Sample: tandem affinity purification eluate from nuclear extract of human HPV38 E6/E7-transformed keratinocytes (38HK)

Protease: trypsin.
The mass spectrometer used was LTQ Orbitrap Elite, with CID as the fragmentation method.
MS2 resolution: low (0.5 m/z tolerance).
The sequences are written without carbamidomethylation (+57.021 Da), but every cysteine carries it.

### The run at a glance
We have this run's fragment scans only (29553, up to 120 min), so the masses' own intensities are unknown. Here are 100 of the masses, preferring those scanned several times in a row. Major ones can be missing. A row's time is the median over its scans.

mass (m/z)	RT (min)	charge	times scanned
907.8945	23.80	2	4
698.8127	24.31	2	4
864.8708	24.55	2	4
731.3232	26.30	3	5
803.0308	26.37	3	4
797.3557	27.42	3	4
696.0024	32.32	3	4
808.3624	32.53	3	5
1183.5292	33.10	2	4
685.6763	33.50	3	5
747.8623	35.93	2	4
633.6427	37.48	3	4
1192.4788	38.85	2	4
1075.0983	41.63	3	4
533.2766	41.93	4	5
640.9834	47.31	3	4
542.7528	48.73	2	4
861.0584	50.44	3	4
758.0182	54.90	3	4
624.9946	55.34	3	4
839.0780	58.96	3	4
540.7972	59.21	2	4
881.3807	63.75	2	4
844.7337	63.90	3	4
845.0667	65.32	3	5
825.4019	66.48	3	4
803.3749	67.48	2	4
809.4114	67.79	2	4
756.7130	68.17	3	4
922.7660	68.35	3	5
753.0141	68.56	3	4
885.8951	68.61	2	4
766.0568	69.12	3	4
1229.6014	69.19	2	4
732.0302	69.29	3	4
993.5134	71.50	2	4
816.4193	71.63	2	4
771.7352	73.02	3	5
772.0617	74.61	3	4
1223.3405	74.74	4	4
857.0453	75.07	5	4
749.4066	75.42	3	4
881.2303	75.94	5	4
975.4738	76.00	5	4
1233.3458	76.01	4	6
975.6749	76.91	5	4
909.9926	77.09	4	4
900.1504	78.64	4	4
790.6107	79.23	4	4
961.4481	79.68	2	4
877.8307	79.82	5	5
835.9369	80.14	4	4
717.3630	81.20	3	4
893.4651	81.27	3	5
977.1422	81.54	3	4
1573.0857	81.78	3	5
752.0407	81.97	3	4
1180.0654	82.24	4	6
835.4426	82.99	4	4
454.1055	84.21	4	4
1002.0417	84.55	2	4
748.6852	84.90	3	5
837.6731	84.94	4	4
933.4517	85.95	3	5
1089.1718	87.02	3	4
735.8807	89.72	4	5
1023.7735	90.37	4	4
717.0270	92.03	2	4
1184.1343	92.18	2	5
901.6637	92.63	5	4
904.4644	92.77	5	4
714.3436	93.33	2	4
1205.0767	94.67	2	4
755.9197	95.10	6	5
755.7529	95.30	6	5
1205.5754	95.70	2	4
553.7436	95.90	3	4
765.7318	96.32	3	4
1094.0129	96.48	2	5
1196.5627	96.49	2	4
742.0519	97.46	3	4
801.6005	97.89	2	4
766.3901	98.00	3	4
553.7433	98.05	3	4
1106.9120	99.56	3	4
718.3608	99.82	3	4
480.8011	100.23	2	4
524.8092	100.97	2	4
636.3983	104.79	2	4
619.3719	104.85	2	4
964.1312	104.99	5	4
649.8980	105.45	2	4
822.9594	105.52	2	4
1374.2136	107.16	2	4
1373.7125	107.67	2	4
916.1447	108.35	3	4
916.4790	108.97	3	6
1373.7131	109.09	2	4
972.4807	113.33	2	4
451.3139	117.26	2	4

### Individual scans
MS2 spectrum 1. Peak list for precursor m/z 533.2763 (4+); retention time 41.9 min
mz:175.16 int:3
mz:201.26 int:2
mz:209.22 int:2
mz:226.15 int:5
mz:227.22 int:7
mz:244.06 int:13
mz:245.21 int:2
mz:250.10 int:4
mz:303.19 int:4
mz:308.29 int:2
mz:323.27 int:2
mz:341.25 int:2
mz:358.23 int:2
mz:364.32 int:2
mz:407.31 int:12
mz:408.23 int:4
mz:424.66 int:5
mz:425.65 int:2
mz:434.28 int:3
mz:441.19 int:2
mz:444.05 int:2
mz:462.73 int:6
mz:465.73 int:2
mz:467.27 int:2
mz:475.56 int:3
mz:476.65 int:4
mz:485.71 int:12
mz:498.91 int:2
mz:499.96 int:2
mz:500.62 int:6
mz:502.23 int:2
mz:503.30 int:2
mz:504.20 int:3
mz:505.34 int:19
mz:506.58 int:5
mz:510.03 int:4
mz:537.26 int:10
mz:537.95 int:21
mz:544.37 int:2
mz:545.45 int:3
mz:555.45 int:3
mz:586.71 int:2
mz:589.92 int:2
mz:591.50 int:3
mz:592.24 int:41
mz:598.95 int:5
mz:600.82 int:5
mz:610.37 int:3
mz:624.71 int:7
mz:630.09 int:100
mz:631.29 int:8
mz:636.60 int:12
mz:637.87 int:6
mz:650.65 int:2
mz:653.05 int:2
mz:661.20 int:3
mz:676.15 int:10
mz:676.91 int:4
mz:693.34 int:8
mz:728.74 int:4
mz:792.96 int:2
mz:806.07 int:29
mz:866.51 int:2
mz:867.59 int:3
What each peak is:
  175.16 y1+
  226.15 b2-H2O+
  244.06 b2+
  303.19 y2+
  358.23 b3+
  407.31 y7++
  465.73 b9++
  503.30 y4+
  505.34 y14+++
  537.26 y15+++ or b15-H2O+++
  600.82 y10++
  630.09 y17+++
  636.60 y11++
Peptide candidates:
#1 DQNYPGAIAIHHPNVAEKR | firm

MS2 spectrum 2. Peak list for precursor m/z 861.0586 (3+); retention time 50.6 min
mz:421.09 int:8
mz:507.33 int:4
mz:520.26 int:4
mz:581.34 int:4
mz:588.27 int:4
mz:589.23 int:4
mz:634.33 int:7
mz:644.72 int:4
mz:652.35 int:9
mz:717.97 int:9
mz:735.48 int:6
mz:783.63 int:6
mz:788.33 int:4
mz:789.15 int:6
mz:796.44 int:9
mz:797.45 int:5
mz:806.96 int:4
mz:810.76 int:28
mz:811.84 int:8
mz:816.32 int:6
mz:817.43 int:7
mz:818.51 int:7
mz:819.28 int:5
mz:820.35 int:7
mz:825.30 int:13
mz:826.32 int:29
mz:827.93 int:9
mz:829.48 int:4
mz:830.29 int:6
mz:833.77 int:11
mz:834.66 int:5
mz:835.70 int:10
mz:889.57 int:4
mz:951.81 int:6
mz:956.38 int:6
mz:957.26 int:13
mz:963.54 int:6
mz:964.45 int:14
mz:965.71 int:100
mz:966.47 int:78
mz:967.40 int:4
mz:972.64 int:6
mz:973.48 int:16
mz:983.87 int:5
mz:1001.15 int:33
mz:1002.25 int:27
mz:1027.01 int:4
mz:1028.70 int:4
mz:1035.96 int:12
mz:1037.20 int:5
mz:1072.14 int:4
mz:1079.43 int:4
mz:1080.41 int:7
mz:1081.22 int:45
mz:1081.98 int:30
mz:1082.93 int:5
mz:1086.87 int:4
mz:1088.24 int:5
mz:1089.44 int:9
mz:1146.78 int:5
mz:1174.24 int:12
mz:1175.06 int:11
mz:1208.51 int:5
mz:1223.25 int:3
What each peak is:
  520.26 y6+
  581.34 b5+
  634.33 b6-H2O+
  652.35 b6+
  796.44 b16-H2O++
  810.76 y17++
  835.70 y9+
  965.71 y20++
  972.64 y10+
  1001.15 y21++
  1081.22 y22++
  1174.24 y24++
Peptide candidates:
#1 M[Oxidation]SGECAPNVSVSVSTSHTTISGGGSR | good

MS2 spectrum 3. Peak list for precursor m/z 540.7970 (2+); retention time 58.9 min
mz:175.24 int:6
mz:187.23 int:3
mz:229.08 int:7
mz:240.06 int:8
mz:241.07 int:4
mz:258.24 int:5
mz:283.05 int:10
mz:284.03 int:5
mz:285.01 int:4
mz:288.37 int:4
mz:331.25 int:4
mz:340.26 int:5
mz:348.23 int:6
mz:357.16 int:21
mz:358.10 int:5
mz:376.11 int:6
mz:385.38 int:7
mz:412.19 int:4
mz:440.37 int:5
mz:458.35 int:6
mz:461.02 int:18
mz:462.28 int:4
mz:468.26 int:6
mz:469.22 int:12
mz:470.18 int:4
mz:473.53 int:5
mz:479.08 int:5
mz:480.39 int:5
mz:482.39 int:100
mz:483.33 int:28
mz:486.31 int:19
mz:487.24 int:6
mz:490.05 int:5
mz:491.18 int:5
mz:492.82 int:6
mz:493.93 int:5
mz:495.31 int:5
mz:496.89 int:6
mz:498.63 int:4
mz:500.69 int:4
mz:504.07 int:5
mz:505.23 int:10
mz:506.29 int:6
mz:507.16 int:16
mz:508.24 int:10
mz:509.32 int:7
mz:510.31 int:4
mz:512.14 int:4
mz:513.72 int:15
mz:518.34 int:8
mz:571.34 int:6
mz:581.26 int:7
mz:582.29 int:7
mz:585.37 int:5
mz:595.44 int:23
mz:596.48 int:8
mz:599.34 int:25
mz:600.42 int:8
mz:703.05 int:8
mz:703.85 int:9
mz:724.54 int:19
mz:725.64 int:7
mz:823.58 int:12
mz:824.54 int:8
What each peak is:
  175.24 y1+
  240.06 b2-H2O+
  258.24 b2+
  288.37 y2+
  357.16 b3+
  358.10 b3+ iso1
  385.38 y3+
  461.02 y8++
  468.26 b4-H2O+
  482.39 y4+
  483.33 y4+ iso1
  486.31 b4+
  487.24 b4+ iso1
  571.34 a5+
  581.26 b5-H2O+
  595.44 y5+
  596.48 y5+ iso1
  599.34 b5+
  600.42 b5+ iso1
  724.54 y6+
  725.64 y6+ iso1
  823.58 y7+
  824.54 y7+ iso1
Peptide candidates:
#1 CPVEIPPIR | firm

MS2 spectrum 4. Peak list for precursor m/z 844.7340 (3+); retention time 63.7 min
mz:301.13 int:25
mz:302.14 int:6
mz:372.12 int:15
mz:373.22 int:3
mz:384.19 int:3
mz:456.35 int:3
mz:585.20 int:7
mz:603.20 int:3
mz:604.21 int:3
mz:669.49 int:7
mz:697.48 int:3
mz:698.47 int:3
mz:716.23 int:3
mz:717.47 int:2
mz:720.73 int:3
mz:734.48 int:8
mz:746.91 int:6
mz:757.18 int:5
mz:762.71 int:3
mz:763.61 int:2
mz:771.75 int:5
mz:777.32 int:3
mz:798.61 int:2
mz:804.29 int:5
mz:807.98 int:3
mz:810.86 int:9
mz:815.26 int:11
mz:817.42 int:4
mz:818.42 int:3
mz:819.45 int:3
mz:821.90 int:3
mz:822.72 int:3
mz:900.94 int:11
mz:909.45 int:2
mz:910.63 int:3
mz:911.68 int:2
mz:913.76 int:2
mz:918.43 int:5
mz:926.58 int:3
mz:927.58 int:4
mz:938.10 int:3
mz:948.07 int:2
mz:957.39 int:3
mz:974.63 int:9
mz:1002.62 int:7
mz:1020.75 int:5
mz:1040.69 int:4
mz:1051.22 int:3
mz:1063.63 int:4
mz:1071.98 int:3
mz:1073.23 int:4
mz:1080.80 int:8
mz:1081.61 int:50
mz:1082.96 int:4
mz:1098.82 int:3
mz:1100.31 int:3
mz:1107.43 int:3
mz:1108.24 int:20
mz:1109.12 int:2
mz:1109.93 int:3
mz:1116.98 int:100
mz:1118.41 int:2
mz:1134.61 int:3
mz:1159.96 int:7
What each peak is:
  301.13 y3+
  372.12 y4+
  373.22 y4+ iso1
  585.20 y6+
  603.20 b5-H2O+
  716.23 b6-H2O+
  926.58 y9+
  974.63 b18++
  1080.80 b20++
  1116.98 b21++
Peptide candidates:
#1 EEM[Oxidation]SQLTGQNSGDVNVEINVAPGK | good

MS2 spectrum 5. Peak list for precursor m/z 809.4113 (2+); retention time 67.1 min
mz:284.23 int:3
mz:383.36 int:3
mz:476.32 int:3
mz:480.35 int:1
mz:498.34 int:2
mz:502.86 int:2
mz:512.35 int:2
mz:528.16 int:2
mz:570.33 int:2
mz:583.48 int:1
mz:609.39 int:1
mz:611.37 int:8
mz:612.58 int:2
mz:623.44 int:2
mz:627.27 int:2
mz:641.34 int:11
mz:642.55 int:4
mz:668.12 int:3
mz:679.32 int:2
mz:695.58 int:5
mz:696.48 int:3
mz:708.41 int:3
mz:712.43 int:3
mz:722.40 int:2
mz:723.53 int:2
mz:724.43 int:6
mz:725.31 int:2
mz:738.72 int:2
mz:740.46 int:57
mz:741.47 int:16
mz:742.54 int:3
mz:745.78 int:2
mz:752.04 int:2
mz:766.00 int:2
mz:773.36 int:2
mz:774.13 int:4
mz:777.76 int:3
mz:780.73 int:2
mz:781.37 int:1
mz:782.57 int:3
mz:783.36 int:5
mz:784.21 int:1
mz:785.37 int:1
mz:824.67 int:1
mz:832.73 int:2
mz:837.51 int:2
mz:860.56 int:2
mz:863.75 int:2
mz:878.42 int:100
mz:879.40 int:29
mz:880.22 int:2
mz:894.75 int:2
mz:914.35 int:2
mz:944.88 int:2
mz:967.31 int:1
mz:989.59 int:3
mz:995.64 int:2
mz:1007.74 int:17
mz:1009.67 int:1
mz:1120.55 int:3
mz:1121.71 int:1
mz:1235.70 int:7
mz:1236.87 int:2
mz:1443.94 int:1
What each peak is:
  284.23 b3+
  383.36 b4+
  476.32 y4+
  498.34 b5+
  611.37 b6+
  668.12 y12++
  712.43 a7+
  722.40 b7-H2O+
  740.46 b7+
  741.47 b7+ iso1
  774.13 y14++
  837.51 b8+
  860.56 y8-H2O+
  878.42 y8+
  879.40 y8+ iso1
  989.59 y9-H2O+
  995.64 b10+
  1007.74 y9+
  1120.55 y10+
  1121.71 y10+ iso1
  1235.70 y11+
  1236.87 y11+ iso1
Peptide candidates:
#1 AVLVDLEPGTM[Oxidation]DSVR | firm

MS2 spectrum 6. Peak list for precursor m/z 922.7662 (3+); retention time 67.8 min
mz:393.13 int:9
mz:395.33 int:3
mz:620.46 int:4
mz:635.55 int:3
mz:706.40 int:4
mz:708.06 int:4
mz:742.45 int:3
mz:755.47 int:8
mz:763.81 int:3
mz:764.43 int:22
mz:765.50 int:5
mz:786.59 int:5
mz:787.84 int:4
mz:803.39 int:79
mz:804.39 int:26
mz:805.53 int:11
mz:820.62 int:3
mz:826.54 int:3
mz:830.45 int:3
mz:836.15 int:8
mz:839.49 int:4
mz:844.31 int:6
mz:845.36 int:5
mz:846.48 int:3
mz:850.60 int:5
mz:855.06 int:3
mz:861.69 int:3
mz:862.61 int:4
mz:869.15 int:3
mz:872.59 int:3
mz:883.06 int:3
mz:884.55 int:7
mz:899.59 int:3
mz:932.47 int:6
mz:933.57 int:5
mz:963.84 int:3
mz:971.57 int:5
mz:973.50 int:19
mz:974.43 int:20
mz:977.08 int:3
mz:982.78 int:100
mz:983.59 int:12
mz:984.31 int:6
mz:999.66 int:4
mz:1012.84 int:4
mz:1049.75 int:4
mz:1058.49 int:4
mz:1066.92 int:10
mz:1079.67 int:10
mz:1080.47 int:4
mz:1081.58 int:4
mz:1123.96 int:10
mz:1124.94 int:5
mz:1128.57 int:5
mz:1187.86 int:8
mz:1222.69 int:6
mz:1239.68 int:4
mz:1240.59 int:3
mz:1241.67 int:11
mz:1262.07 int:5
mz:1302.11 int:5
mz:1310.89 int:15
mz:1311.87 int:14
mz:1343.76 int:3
What each peak is:
  393.13 y3+
  635.55 y5+
  706.40 y6+
  742.45 b6+
  755.47 b14-H2O++
  764.43 b14++
  803.39 y7+
  804.39 y7+ iso1
  884.55 y15++
  932.47 y8+
  973.50 b17-H2O++
  982.78 b17++
  999.66 b9+
  1066.92 b19++
  1079.67 y9+
  1123.96 b20++
  1128.57 b10+
  1239.68 y10+
  1240.59 y10+ iso1
  1241.67 b11+
  1310.89 b23++
Peptide candidates:
#1 AYHEQLSVAEITNACFEPANQM[Oxidation]VK | firm

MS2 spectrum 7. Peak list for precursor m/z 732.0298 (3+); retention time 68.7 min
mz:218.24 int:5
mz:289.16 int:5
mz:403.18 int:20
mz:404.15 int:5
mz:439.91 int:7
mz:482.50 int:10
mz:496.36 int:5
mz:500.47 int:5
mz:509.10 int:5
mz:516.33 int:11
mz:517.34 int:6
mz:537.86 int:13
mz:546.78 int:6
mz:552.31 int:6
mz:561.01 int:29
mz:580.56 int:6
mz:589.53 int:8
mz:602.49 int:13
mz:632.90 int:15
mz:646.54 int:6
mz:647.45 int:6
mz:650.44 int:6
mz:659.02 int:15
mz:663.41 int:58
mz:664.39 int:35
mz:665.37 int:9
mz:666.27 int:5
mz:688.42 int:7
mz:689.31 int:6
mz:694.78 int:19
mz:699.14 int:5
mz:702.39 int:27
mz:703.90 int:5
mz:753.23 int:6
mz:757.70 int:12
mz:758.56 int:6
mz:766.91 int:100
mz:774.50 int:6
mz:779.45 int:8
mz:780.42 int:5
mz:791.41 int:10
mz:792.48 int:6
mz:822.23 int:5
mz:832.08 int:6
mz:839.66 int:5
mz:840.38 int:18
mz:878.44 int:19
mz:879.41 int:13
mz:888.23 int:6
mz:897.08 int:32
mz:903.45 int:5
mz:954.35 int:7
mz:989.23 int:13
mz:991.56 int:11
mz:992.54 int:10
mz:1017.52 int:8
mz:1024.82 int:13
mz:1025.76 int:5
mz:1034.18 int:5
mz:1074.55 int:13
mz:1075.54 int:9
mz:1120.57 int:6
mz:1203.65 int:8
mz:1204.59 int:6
What each peak is:
  218.24 y2+
  289.16 y3+
  403.18 y4+
  404.15 y4+ iso1
  439.91 b8++
  496.36 b9++
  516.33 y5+
  537.86 y10++
  561.01 b10++
  589.53 b11++
  602.49 y11++
  659.02 y12++
  663.41 y6+
  702.39 b13++
  774.50 y7-NH3+
  779.45 b7+
  780.42 b7+ iso1
  791.41 y7+
  792.48 y7+ iso1
  840.38 b15++
  878.44 b8+
  903.45 y8-NH3+
  989.23 b18++
  991.56 b9+
  1017.52 y9+
  1024.82 b19++
  1074.55 y10+
  1075.54 y10+ iso1
  1120.57 b10+
  1203.65 y11+
  1204.59 y11+ iso1
Peptide candidates:
#1 LGEHNIDVLEGN[Ammonia-loss]EQFINAAK | tentative

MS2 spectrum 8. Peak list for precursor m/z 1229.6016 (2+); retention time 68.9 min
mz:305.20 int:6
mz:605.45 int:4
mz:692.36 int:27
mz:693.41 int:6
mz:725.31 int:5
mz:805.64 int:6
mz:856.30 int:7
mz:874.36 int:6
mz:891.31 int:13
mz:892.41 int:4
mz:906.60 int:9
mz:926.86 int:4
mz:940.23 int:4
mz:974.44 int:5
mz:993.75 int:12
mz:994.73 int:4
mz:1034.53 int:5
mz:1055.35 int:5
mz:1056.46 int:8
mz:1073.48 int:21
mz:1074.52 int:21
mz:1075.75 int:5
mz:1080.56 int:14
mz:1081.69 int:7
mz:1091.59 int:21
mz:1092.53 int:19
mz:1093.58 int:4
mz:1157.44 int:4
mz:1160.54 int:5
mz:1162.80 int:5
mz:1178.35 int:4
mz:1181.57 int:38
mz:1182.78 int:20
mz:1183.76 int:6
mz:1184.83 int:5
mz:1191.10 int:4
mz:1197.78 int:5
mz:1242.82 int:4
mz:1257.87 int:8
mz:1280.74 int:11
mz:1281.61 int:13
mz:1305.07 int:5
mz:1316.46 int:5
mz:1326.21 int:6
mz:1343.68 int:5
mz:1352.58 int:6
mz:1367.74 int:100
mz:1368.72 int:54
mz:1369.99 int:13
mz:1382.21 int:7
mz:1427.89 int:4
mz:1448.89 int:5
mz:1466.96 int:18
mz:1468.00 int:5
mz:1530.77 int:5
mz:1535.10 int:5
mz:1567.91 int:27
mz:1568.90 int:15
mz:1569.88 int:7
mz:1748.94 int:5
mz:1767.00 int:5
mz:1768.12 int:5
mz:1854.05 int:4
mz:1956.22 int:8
What each peak is:
  305.20 y3+
  605.45 y6+
  692.36 y7+
  693.41 y7+ iso1
  805.64 y8+
  874.36 b9-NH3+
  891.31 b9+ or y18++
  906.60 y9+
  974.44 b10-H2O+
  993.75 y10+
  994.73 y10+ iso1
  1034.53 y21++
  1073.48 b11-H2O+
  1080.56 y11+
  1081.69 y11+ iso1
  1091.59 b11+
  1160.54 b12-H2O+
  1181.57 y12+
  1280.74 y13+
  1367.74 y14+
  1368.72 y14+ iso1
  1466.96 y15+
  1468.00 y15+ iso1
  1567.91 y16+
  1568.90 y16+ iso1
  1748.94 b18-H2O+
  1767.00 b18+
  1768.12 b18+ iso1
  1854.05 b19+
Peptide candidates:
#1 MSGDLSSNVTVSVTSSTISSNVASK | firm

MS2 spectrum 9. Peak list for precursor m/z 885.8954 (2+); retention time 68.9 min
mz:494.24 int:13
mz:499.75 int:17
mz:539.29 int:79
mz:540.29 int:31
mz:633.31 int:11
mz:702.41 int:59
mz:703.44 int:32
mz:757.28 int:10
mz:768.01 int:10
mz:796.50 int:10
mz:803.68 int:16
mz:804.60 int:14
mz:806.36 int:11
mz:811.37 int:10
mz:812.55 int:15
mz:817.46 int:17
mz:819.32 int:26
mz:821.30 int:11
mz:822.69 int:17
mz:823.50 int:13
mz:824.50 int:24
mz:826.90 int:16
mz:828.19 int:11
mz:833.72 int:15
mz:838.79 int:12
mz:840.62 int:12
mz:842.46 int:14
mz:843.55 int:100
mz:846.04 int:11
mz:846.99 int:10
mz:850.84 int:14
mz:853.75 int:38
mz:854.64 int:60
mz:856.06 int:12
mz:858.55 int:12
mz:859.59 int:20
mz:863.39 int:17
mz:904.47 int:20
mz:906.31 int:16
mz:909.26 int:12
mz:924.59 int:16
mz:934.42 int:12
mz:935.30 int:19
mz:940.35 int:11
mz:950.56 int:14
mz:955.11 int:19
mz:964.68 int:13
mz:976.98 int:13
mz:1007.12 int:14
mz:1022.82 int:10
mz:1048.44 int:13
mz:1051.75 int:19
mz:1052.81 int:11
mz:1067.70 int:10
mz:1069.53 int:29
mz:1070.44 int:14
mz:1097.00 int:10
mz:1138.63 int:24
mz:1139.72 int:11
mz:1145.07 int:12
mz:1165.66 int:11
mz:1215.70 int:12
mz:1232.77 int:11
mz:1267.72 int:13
What each peak is:
  539.29 y5+
  540.29 y5+ iso1
  633.31 b5+
  702.41 y6+
  703.44 y6+ iso1
  817.46 y7+
  904.47 y8+
  1069.53 b9+
  1070.44 b9+ iso1
  1138.63 y10+
  1139.72 y10+ iso1
  1267.72 y11+
Peptide candidates:
#1 PM[Oxidation]CVESFSDYPPLGR | firm

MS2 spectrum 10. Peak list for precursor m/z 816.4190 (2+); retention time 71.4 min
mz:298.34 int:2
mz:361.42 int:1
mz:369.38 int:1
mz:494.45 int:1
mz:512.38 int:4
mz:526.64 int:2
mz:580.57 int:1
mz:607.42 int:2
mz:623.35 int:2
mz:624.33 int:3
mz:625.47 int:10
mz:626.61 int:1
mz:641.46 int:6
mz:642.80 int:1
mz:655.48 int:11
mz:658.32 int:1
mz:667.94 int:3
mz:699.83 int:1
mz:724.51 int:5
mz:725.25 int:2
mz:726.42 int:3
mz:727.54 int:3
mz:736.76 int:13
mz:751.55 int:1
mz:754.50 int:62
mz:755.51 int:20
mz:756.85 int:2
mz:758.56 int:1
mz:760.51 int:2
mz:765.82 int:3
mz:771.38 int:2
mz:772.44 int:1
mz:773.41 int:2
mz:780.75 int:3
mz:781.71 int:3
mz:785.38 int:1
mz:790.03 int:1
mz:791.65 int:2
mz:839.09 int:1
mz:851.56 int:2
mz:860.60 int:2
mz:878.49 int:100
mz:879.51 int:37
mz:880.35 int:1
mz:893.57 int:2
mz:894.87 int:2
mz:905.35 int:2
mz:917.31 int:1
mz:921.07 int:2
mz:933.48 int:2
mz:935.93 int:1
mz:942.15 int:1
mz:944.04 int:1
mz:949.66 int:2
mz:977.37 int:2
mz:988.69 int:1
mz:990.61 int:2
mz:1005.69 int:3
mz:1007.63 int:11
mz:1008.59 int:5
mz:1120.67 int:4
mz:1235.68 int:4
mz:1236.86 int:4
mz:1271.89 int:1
What each peak is:
  298.34 b3+
  512.38 b5+
  625.47 b6+
  626.61 b6+ iso1
  667.94 y12++
  754.50 b7+
  755.51 b7+ iso1
  860.60 y8-H2O+
  878.49 y8+
  879.51 y8+ iso1
  1007.63 y9+
  1008.59 y9+ iso1
  1120.67 y10+
  1235.68 y11+
  1236.86 y11+ iso1
Peptide candidates:
#1 AILVDLEPGTM[Oxidation]DSVR | firm

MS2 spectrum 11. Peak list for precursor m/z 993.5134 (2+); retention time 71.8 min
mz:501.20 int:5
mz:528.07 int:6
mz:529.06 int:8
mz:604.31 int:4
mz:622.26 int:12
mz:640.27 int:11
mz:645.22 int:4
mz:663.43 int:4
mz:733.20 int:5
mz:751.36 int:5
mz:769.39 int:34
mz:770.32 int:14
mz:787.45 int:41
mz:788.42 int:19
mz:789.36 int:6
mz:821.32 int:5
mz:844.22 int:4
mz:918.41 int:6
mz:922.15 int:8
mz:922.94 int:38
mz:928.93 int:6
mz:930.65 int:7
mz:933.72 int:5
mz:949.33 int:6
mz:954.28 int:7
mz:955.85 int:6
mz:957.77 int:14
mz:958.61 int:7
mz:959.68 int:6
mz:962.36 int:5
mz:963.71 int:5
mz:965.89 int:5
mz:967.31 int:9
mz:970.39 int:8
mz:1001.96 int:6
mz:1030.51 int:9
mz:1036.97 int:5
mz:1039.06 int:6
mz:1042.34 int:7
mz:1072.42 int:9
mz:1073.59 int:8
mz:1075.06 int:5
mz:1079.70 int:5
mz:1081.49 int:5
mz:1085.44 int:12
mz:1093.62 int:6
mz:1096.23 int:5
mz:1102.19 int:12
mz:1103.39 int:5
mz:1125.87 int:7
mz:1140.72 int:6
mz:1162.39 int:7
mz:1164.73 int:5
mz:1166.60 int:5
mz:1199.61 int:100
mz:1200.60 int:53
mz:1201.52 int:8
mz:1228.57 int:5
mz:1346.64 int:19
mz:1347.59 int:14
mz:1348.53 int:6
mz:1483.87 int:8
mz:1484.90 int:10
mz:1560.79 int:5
What each peak is:
  622.26 b7-H2O+
  640.27 b7+
  769.39 b8-H2O+
  770.32 b8-H2O+ iso1
  787.45 b8+
  788.42 b8+ iso1
  918.41 y8+
  922.94 y17++
  1085.44 y10-NH3+
  1199.61 y11+
  1200.60 y11+ iso1
  1346.64 y12+
  1347.59 y12+ iso1
  1560.79 y14+
Peptide candidates:
#1 AAPSVTLFPPSSEELQANK | good

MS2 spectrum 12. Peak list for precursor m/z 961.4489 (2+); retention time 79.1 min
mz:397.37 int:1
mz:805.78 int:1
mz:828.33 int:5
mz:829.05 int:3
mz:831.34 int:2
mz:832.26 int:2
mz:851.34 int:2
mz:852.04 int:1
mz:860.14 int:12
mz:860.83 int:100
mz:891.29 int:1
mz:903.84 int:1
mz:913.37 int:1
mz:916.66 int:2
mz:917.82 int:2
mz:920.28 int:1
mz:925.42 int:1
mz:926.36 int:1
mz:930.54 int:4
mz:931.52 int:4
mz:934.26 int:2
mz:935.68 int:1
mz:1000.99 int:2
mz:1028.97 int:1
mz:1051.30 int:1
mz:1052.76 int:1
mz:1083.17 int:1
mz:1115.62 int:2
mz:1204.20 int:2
What each peak is:
  860.83 y15++
  930.54 y8-H2O+
Peptide candidates:
#1 TTPPM[Oxidation]LDSDGSFFLYSK | tentative

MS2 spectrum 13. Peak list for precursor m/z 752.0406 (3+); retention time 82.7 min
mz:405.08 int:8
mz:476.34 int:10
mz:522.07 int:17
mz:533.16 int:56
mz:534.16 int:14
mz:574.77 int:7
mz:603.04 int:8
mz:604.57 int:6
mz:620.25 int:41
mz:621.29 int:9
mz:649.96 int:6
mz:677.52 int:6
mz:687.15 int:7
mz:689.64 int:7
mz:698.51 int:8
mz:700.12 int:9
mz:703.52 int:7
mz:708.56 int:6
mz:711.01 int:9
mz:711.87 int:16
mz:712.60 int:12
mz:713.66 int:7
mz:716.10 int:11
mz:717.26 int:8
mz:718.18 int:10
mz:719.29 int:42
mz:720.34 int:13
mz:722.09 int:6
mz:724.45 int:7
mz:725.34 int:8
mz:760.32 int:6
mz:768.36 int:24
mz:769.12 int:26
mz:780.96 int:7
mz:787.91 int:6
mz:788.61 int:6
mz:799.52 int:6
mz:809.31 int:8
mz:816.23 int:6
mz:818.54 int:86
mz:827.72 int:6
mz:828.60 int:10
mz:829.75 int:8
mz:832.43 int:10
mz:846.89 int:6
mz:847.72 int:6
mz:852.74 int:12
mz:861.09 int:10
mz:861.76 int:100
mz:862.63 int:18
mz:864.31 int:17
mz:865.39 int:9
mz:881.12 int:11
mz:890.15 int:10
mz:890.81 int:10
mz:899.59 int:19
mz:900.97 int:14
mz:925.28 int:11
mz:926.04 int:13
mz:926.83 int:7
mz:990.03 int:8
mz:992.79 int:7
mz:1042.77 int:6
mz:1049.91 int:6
What each peak is:
  405.08 y3+
  476.34 y4+
  522.07 y10++
  533.16 y5+
  534.16 y5+ iso1
  620.25 y6+
  621.29 y6+ iso1
  700.12 y19+++
  711.87 b13++
  719.29 y7+
  720.34 y7+ iso1
  768.36 b14++
  828.60 y15++
  832.43 y8+
  861.76 b16++
  864.31 y16++
  881.12 b17-H2O++
  890.15 b17++
  899.59 y17++
Peptide candidates:
#1 GVNWAAFHPTMPLIVSGADDR | firm

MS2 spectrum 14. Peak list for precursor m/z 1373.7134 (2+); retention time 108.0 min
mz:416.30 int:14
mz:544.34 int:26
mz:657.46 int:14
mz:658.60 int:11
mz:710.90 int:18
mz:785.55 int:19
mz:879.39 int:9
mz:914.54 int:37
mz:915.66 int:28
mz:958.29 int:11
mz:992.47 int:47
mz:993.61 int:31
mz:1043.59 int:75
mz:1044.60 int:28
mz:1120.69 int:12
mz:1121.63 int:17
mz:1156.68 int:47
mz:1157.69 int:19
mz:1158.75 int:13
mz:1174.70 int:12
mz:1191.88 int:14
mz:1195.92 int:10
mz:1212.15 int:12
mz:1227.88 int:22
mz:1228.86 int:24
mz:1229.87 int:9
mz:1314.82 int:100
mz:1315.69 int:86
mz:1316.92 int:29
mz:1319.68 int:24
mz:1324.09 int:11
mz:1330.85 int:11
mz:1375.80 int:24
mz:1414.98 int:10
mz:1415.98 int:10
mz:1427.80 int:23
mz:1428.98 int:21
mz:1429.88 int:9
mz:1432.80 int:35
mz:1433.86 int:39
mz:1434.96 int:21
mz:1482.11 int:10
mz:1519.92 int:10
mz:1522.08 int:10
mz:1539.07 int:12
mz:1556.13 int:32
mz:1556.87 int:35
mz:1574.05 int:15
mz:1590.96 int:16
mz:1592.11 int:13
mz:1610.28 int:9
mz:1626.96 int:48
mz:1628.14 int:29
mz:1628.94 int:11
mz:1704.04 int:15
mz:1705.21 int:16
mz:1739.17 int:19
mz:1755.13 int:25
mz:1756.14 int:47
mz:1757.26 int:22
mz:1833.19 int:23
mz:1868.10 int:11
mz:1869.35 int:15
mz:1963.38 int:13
What each peak is:
  416.30 y3+
  544.34 y4+
  657.46 y5+
  785.55 y6+
  879.39 b7+
  914.54 y7+
  992.47 b8+
  993.61 b8+ iso1
  1043.59 y8+
  1044.60 y8+ iso1
  1120.69 b9+
  1156.68 y9+
  1157.69 y9+ iso1
  1174.70 b10-NH3+
  1212.15 y21++
  1314.82 y11+
  1315.69 y11+ iso1
  1319.68 b11+
  1427.80 y12+
  1428.98 y12+ iso1
  1432.80 b12+
  1519.92 b13+
  1556.13 y13+
  1590.96 b14+
  1592.11 b14+ iso1
  1626.96 y14+
  1628.14 y14+ iso1
  1704.04 b15+
  1705.21 b15+ iso1
  1755.13 y15+
  1868.10 y16+
Peptide candidates:
#1 YCVQLSQIQAQISALEEQLQQIR | firm

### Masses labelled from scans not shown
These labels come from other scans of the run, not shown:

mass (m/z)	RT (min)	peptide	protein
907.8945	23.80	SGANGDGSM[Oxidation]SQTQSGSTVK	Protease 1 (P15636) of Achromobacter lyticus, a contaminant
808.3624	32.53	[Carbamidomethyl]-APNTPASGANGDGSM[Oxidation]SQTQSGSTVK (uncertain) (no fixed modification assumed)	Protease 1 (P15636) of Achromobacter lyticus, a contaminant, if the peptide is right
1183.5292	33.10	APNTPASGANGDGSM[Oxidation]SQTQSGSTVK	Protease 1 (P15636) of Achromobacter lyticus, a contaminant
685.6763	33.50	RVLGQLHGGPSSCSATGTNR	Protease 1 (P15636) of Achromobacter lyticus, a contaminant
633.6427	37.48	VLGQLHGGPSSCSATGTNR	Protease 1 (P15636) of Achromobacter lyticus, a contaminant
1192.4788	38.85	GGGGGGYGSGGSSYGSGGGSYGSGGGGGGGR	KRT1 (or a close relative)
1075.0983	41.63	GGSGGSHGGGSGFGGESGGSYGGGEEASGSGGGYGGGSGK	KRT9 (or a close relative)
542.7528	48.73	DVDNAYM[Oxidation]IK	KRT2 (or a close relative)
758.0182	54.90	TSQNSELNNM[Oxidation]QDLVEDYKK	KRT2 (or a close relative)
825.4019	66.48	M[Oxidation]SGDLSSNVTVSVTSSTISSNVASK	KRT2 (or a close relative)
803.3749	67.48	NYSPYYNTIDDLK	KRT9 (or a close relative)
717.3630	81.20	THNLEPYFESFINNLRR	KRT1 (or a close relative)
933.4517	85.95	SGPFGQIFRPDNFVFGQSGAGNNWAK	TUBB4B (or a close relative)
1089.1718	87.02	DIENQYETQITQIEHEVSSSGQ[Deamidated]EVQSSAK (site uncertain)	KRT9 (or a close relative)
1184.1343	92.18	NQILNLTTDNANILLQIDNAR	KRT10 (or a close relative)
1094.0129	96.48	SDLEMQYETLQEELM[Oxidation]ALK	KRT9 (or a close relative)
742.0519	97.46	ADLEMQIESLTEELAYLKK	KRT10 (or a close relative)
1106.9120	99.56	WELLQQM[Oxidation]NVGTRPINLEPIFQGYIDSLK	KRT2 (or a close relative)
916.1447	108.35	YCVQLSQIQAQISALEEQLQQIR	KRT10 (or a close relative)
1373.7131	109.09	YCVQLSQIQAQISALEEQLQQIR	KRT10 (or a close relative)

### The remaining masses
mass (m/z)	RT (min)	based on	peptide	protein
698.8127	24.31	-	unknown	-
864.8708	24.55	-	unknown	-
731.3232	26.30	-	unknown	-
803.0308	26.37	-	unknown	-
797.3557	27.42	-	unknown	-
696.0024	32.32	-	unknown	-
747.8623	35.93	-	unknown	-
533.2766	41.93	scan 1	DQNYPGAIAIHHPNVAEKR	Protease 1 (P15636) of Achromobacter lyticus, a contaminant
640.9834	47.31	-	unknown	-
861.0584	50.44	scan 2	M[Oxidation]SGECAPNVSVSVSTSHTTISGGGSR	KRT1 (or a close relative)
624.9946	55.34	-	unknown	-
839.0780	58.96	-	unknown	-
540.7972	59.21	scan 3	CPVEIPPIR	KPRP (or a close relative)
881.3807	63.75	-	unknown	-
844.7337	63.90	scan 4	EEM[Oxidation]SQLTGQNSGDVNVEINVAPGK	KRT9 (or a close relative)
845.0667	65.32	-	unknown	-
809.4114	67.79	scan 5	AVLVDLEPGTM[Oxidation]DSVR	TUBB4B (or a close relative)
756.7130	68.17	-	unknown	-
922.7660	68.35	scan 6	AYHEQLSVAEITNACFEPANQM[Oxidation]VK	TUBA1B (or a close relative)
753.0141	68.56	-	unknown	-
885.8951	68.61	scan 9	PM[Oxidation]CVESFSDYPPLGR	EEF1A1 (or a close relative)
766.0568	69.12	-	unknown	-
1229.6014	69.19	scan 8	MSGDLSSNVTVSVTSSTISSNVASK	KRT2 (or a close relative)
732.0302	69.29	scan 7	LGEHNIDVLEGN[Ammonia-loss]EQFINAAK (uncertain)	Trypsin (P00761) of Sus scrofa, a contaminant, if the peptide is right
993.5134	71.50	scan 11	AAPSVTLFPPSSEELQANK	IGLC2 (or a close relative)
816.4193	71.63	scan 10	AILVDLEPGTM[Oxidation]DSVR	TUBB (or a close relative)
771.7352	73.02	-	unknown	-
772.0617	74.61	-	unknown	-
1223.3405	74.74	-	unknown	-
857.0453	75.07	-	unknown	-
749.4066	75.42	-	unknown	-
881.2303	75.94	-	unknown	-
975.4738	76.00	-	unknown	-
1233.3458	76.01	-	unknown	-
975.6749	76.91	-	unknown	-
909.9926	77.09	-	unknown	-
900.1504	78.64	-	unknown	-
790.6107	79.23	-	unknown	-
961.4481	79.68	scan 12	TTPPM[Oxidation]LDSDGSFFLYSK (uncertain)	IGHG2 (or a close relative), if the peptide is right
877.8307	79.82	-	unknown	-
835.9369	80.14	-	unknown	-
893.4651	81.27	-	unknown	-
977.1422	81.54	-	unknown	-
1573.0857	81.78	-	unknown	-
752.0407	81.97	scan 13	GVNWAAFHPTMPLIVSGADDR	COPA
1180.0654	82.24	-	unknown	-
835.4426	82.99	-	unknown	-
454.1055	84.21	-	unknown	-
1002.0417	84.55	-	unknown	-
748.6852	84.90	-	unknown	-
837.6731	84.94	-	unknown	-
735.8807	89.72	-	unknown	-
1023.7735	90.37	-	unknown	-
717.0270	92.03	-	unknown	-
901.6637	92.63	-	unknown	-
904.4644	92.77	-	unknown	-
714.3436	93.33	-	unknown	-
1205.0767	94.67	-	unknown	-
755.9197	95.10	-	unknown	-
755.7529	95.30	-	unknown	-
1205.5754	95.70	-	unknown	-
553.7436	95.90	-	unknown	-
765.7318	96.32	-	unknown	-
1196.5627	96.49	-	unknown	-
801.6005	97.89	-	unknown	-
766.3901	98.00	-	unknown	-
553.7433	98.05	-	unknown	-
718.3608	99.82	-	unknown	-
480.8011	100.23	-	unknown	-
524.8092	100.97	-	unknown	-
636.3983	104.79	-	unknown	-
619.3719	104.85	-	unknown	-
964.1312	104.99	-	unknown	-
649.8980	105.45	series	probably an ethoxylated polymer, one of a series with steps of C2H4O	-
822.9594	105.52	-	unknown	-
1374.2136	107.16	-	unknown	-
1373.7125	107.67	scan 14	YCVQLSQIQAQISALEEQLQQIR	KRT10 (or a close relative)
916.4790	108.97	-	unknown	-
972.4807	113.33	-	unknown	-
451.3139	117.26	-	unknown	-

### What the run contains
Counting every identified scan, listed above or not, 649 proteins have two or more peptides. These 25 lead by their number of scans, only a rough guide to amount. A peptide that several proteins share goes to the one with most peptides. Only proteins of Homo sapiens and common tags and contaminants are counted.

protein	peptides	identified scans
Keratin, type II cytoskeletal 1 (KRT1, P04264)	100	474
Keratin, type I cytoskeletal 10 (KRT10, P13645)	80	346
Plectin (PLEC, Q15149)	222	307
Keratin, type I cytoskeletal 9 (KRT9, P35527)	67	292
Keratin, type II cytoskeletal 2 epidermal (KRT2, P35908)	70	234
Protease 1 (P15636, Achromobacter lyticus), a common contaminant	36	187
Myosin-9 (MYH9, P35579)	99	178
Tubulin beta-4B chain (TUBB4B, P68371)	31	136
Cytoplasmic dynein 1 heavy chain 1 (DYNC1H1, Q14204)	104	120
Desmoplakin (DSP, P15924)	85	115
Keratin, type II cytoskeletal 5 (KRT5, P13647)	39	95
Keratin, type II cytoskeletal 6A (KRT6A, P02538)	29	80
Trypsin (P00761, Sus scrofa), a common contaminant	16	75
Tubulin alpha-1B chain (TUBA1B, P68363) (or a close relative)	25	73
Keratin, type I cytoskeletal 16 (KRT16, P08779)	36	71
Fatty acid synthase (FASN, P49327)	55	65
Elongation factor 1-alpha 1 (EEF1A1, P68104) (or a close relative)	23	64
Unconventional myosin-XVIIIa (MYO18A, Q92614)	50	63
Coatomer subunit alpha (COPA, P53621)	43	62
E3 ubiquitin-protein ligase TRIM32 (TRIM32, Q13049)	32	61
Keratin, type I cytoskeletal 14 (KRT14, P02533)	22	60
Kinesin-1 heavy chain (KIF5B, P33176)	44	59
Ras GTPase-activating-like protein IQGAP1 (IQGAP1, P46940)	47	56
Keratin, type I cytoskeletal 19 (KRT19, P08727)	24	55
T-complex protein 1 subunit delta (CCT4, P50991)	27	53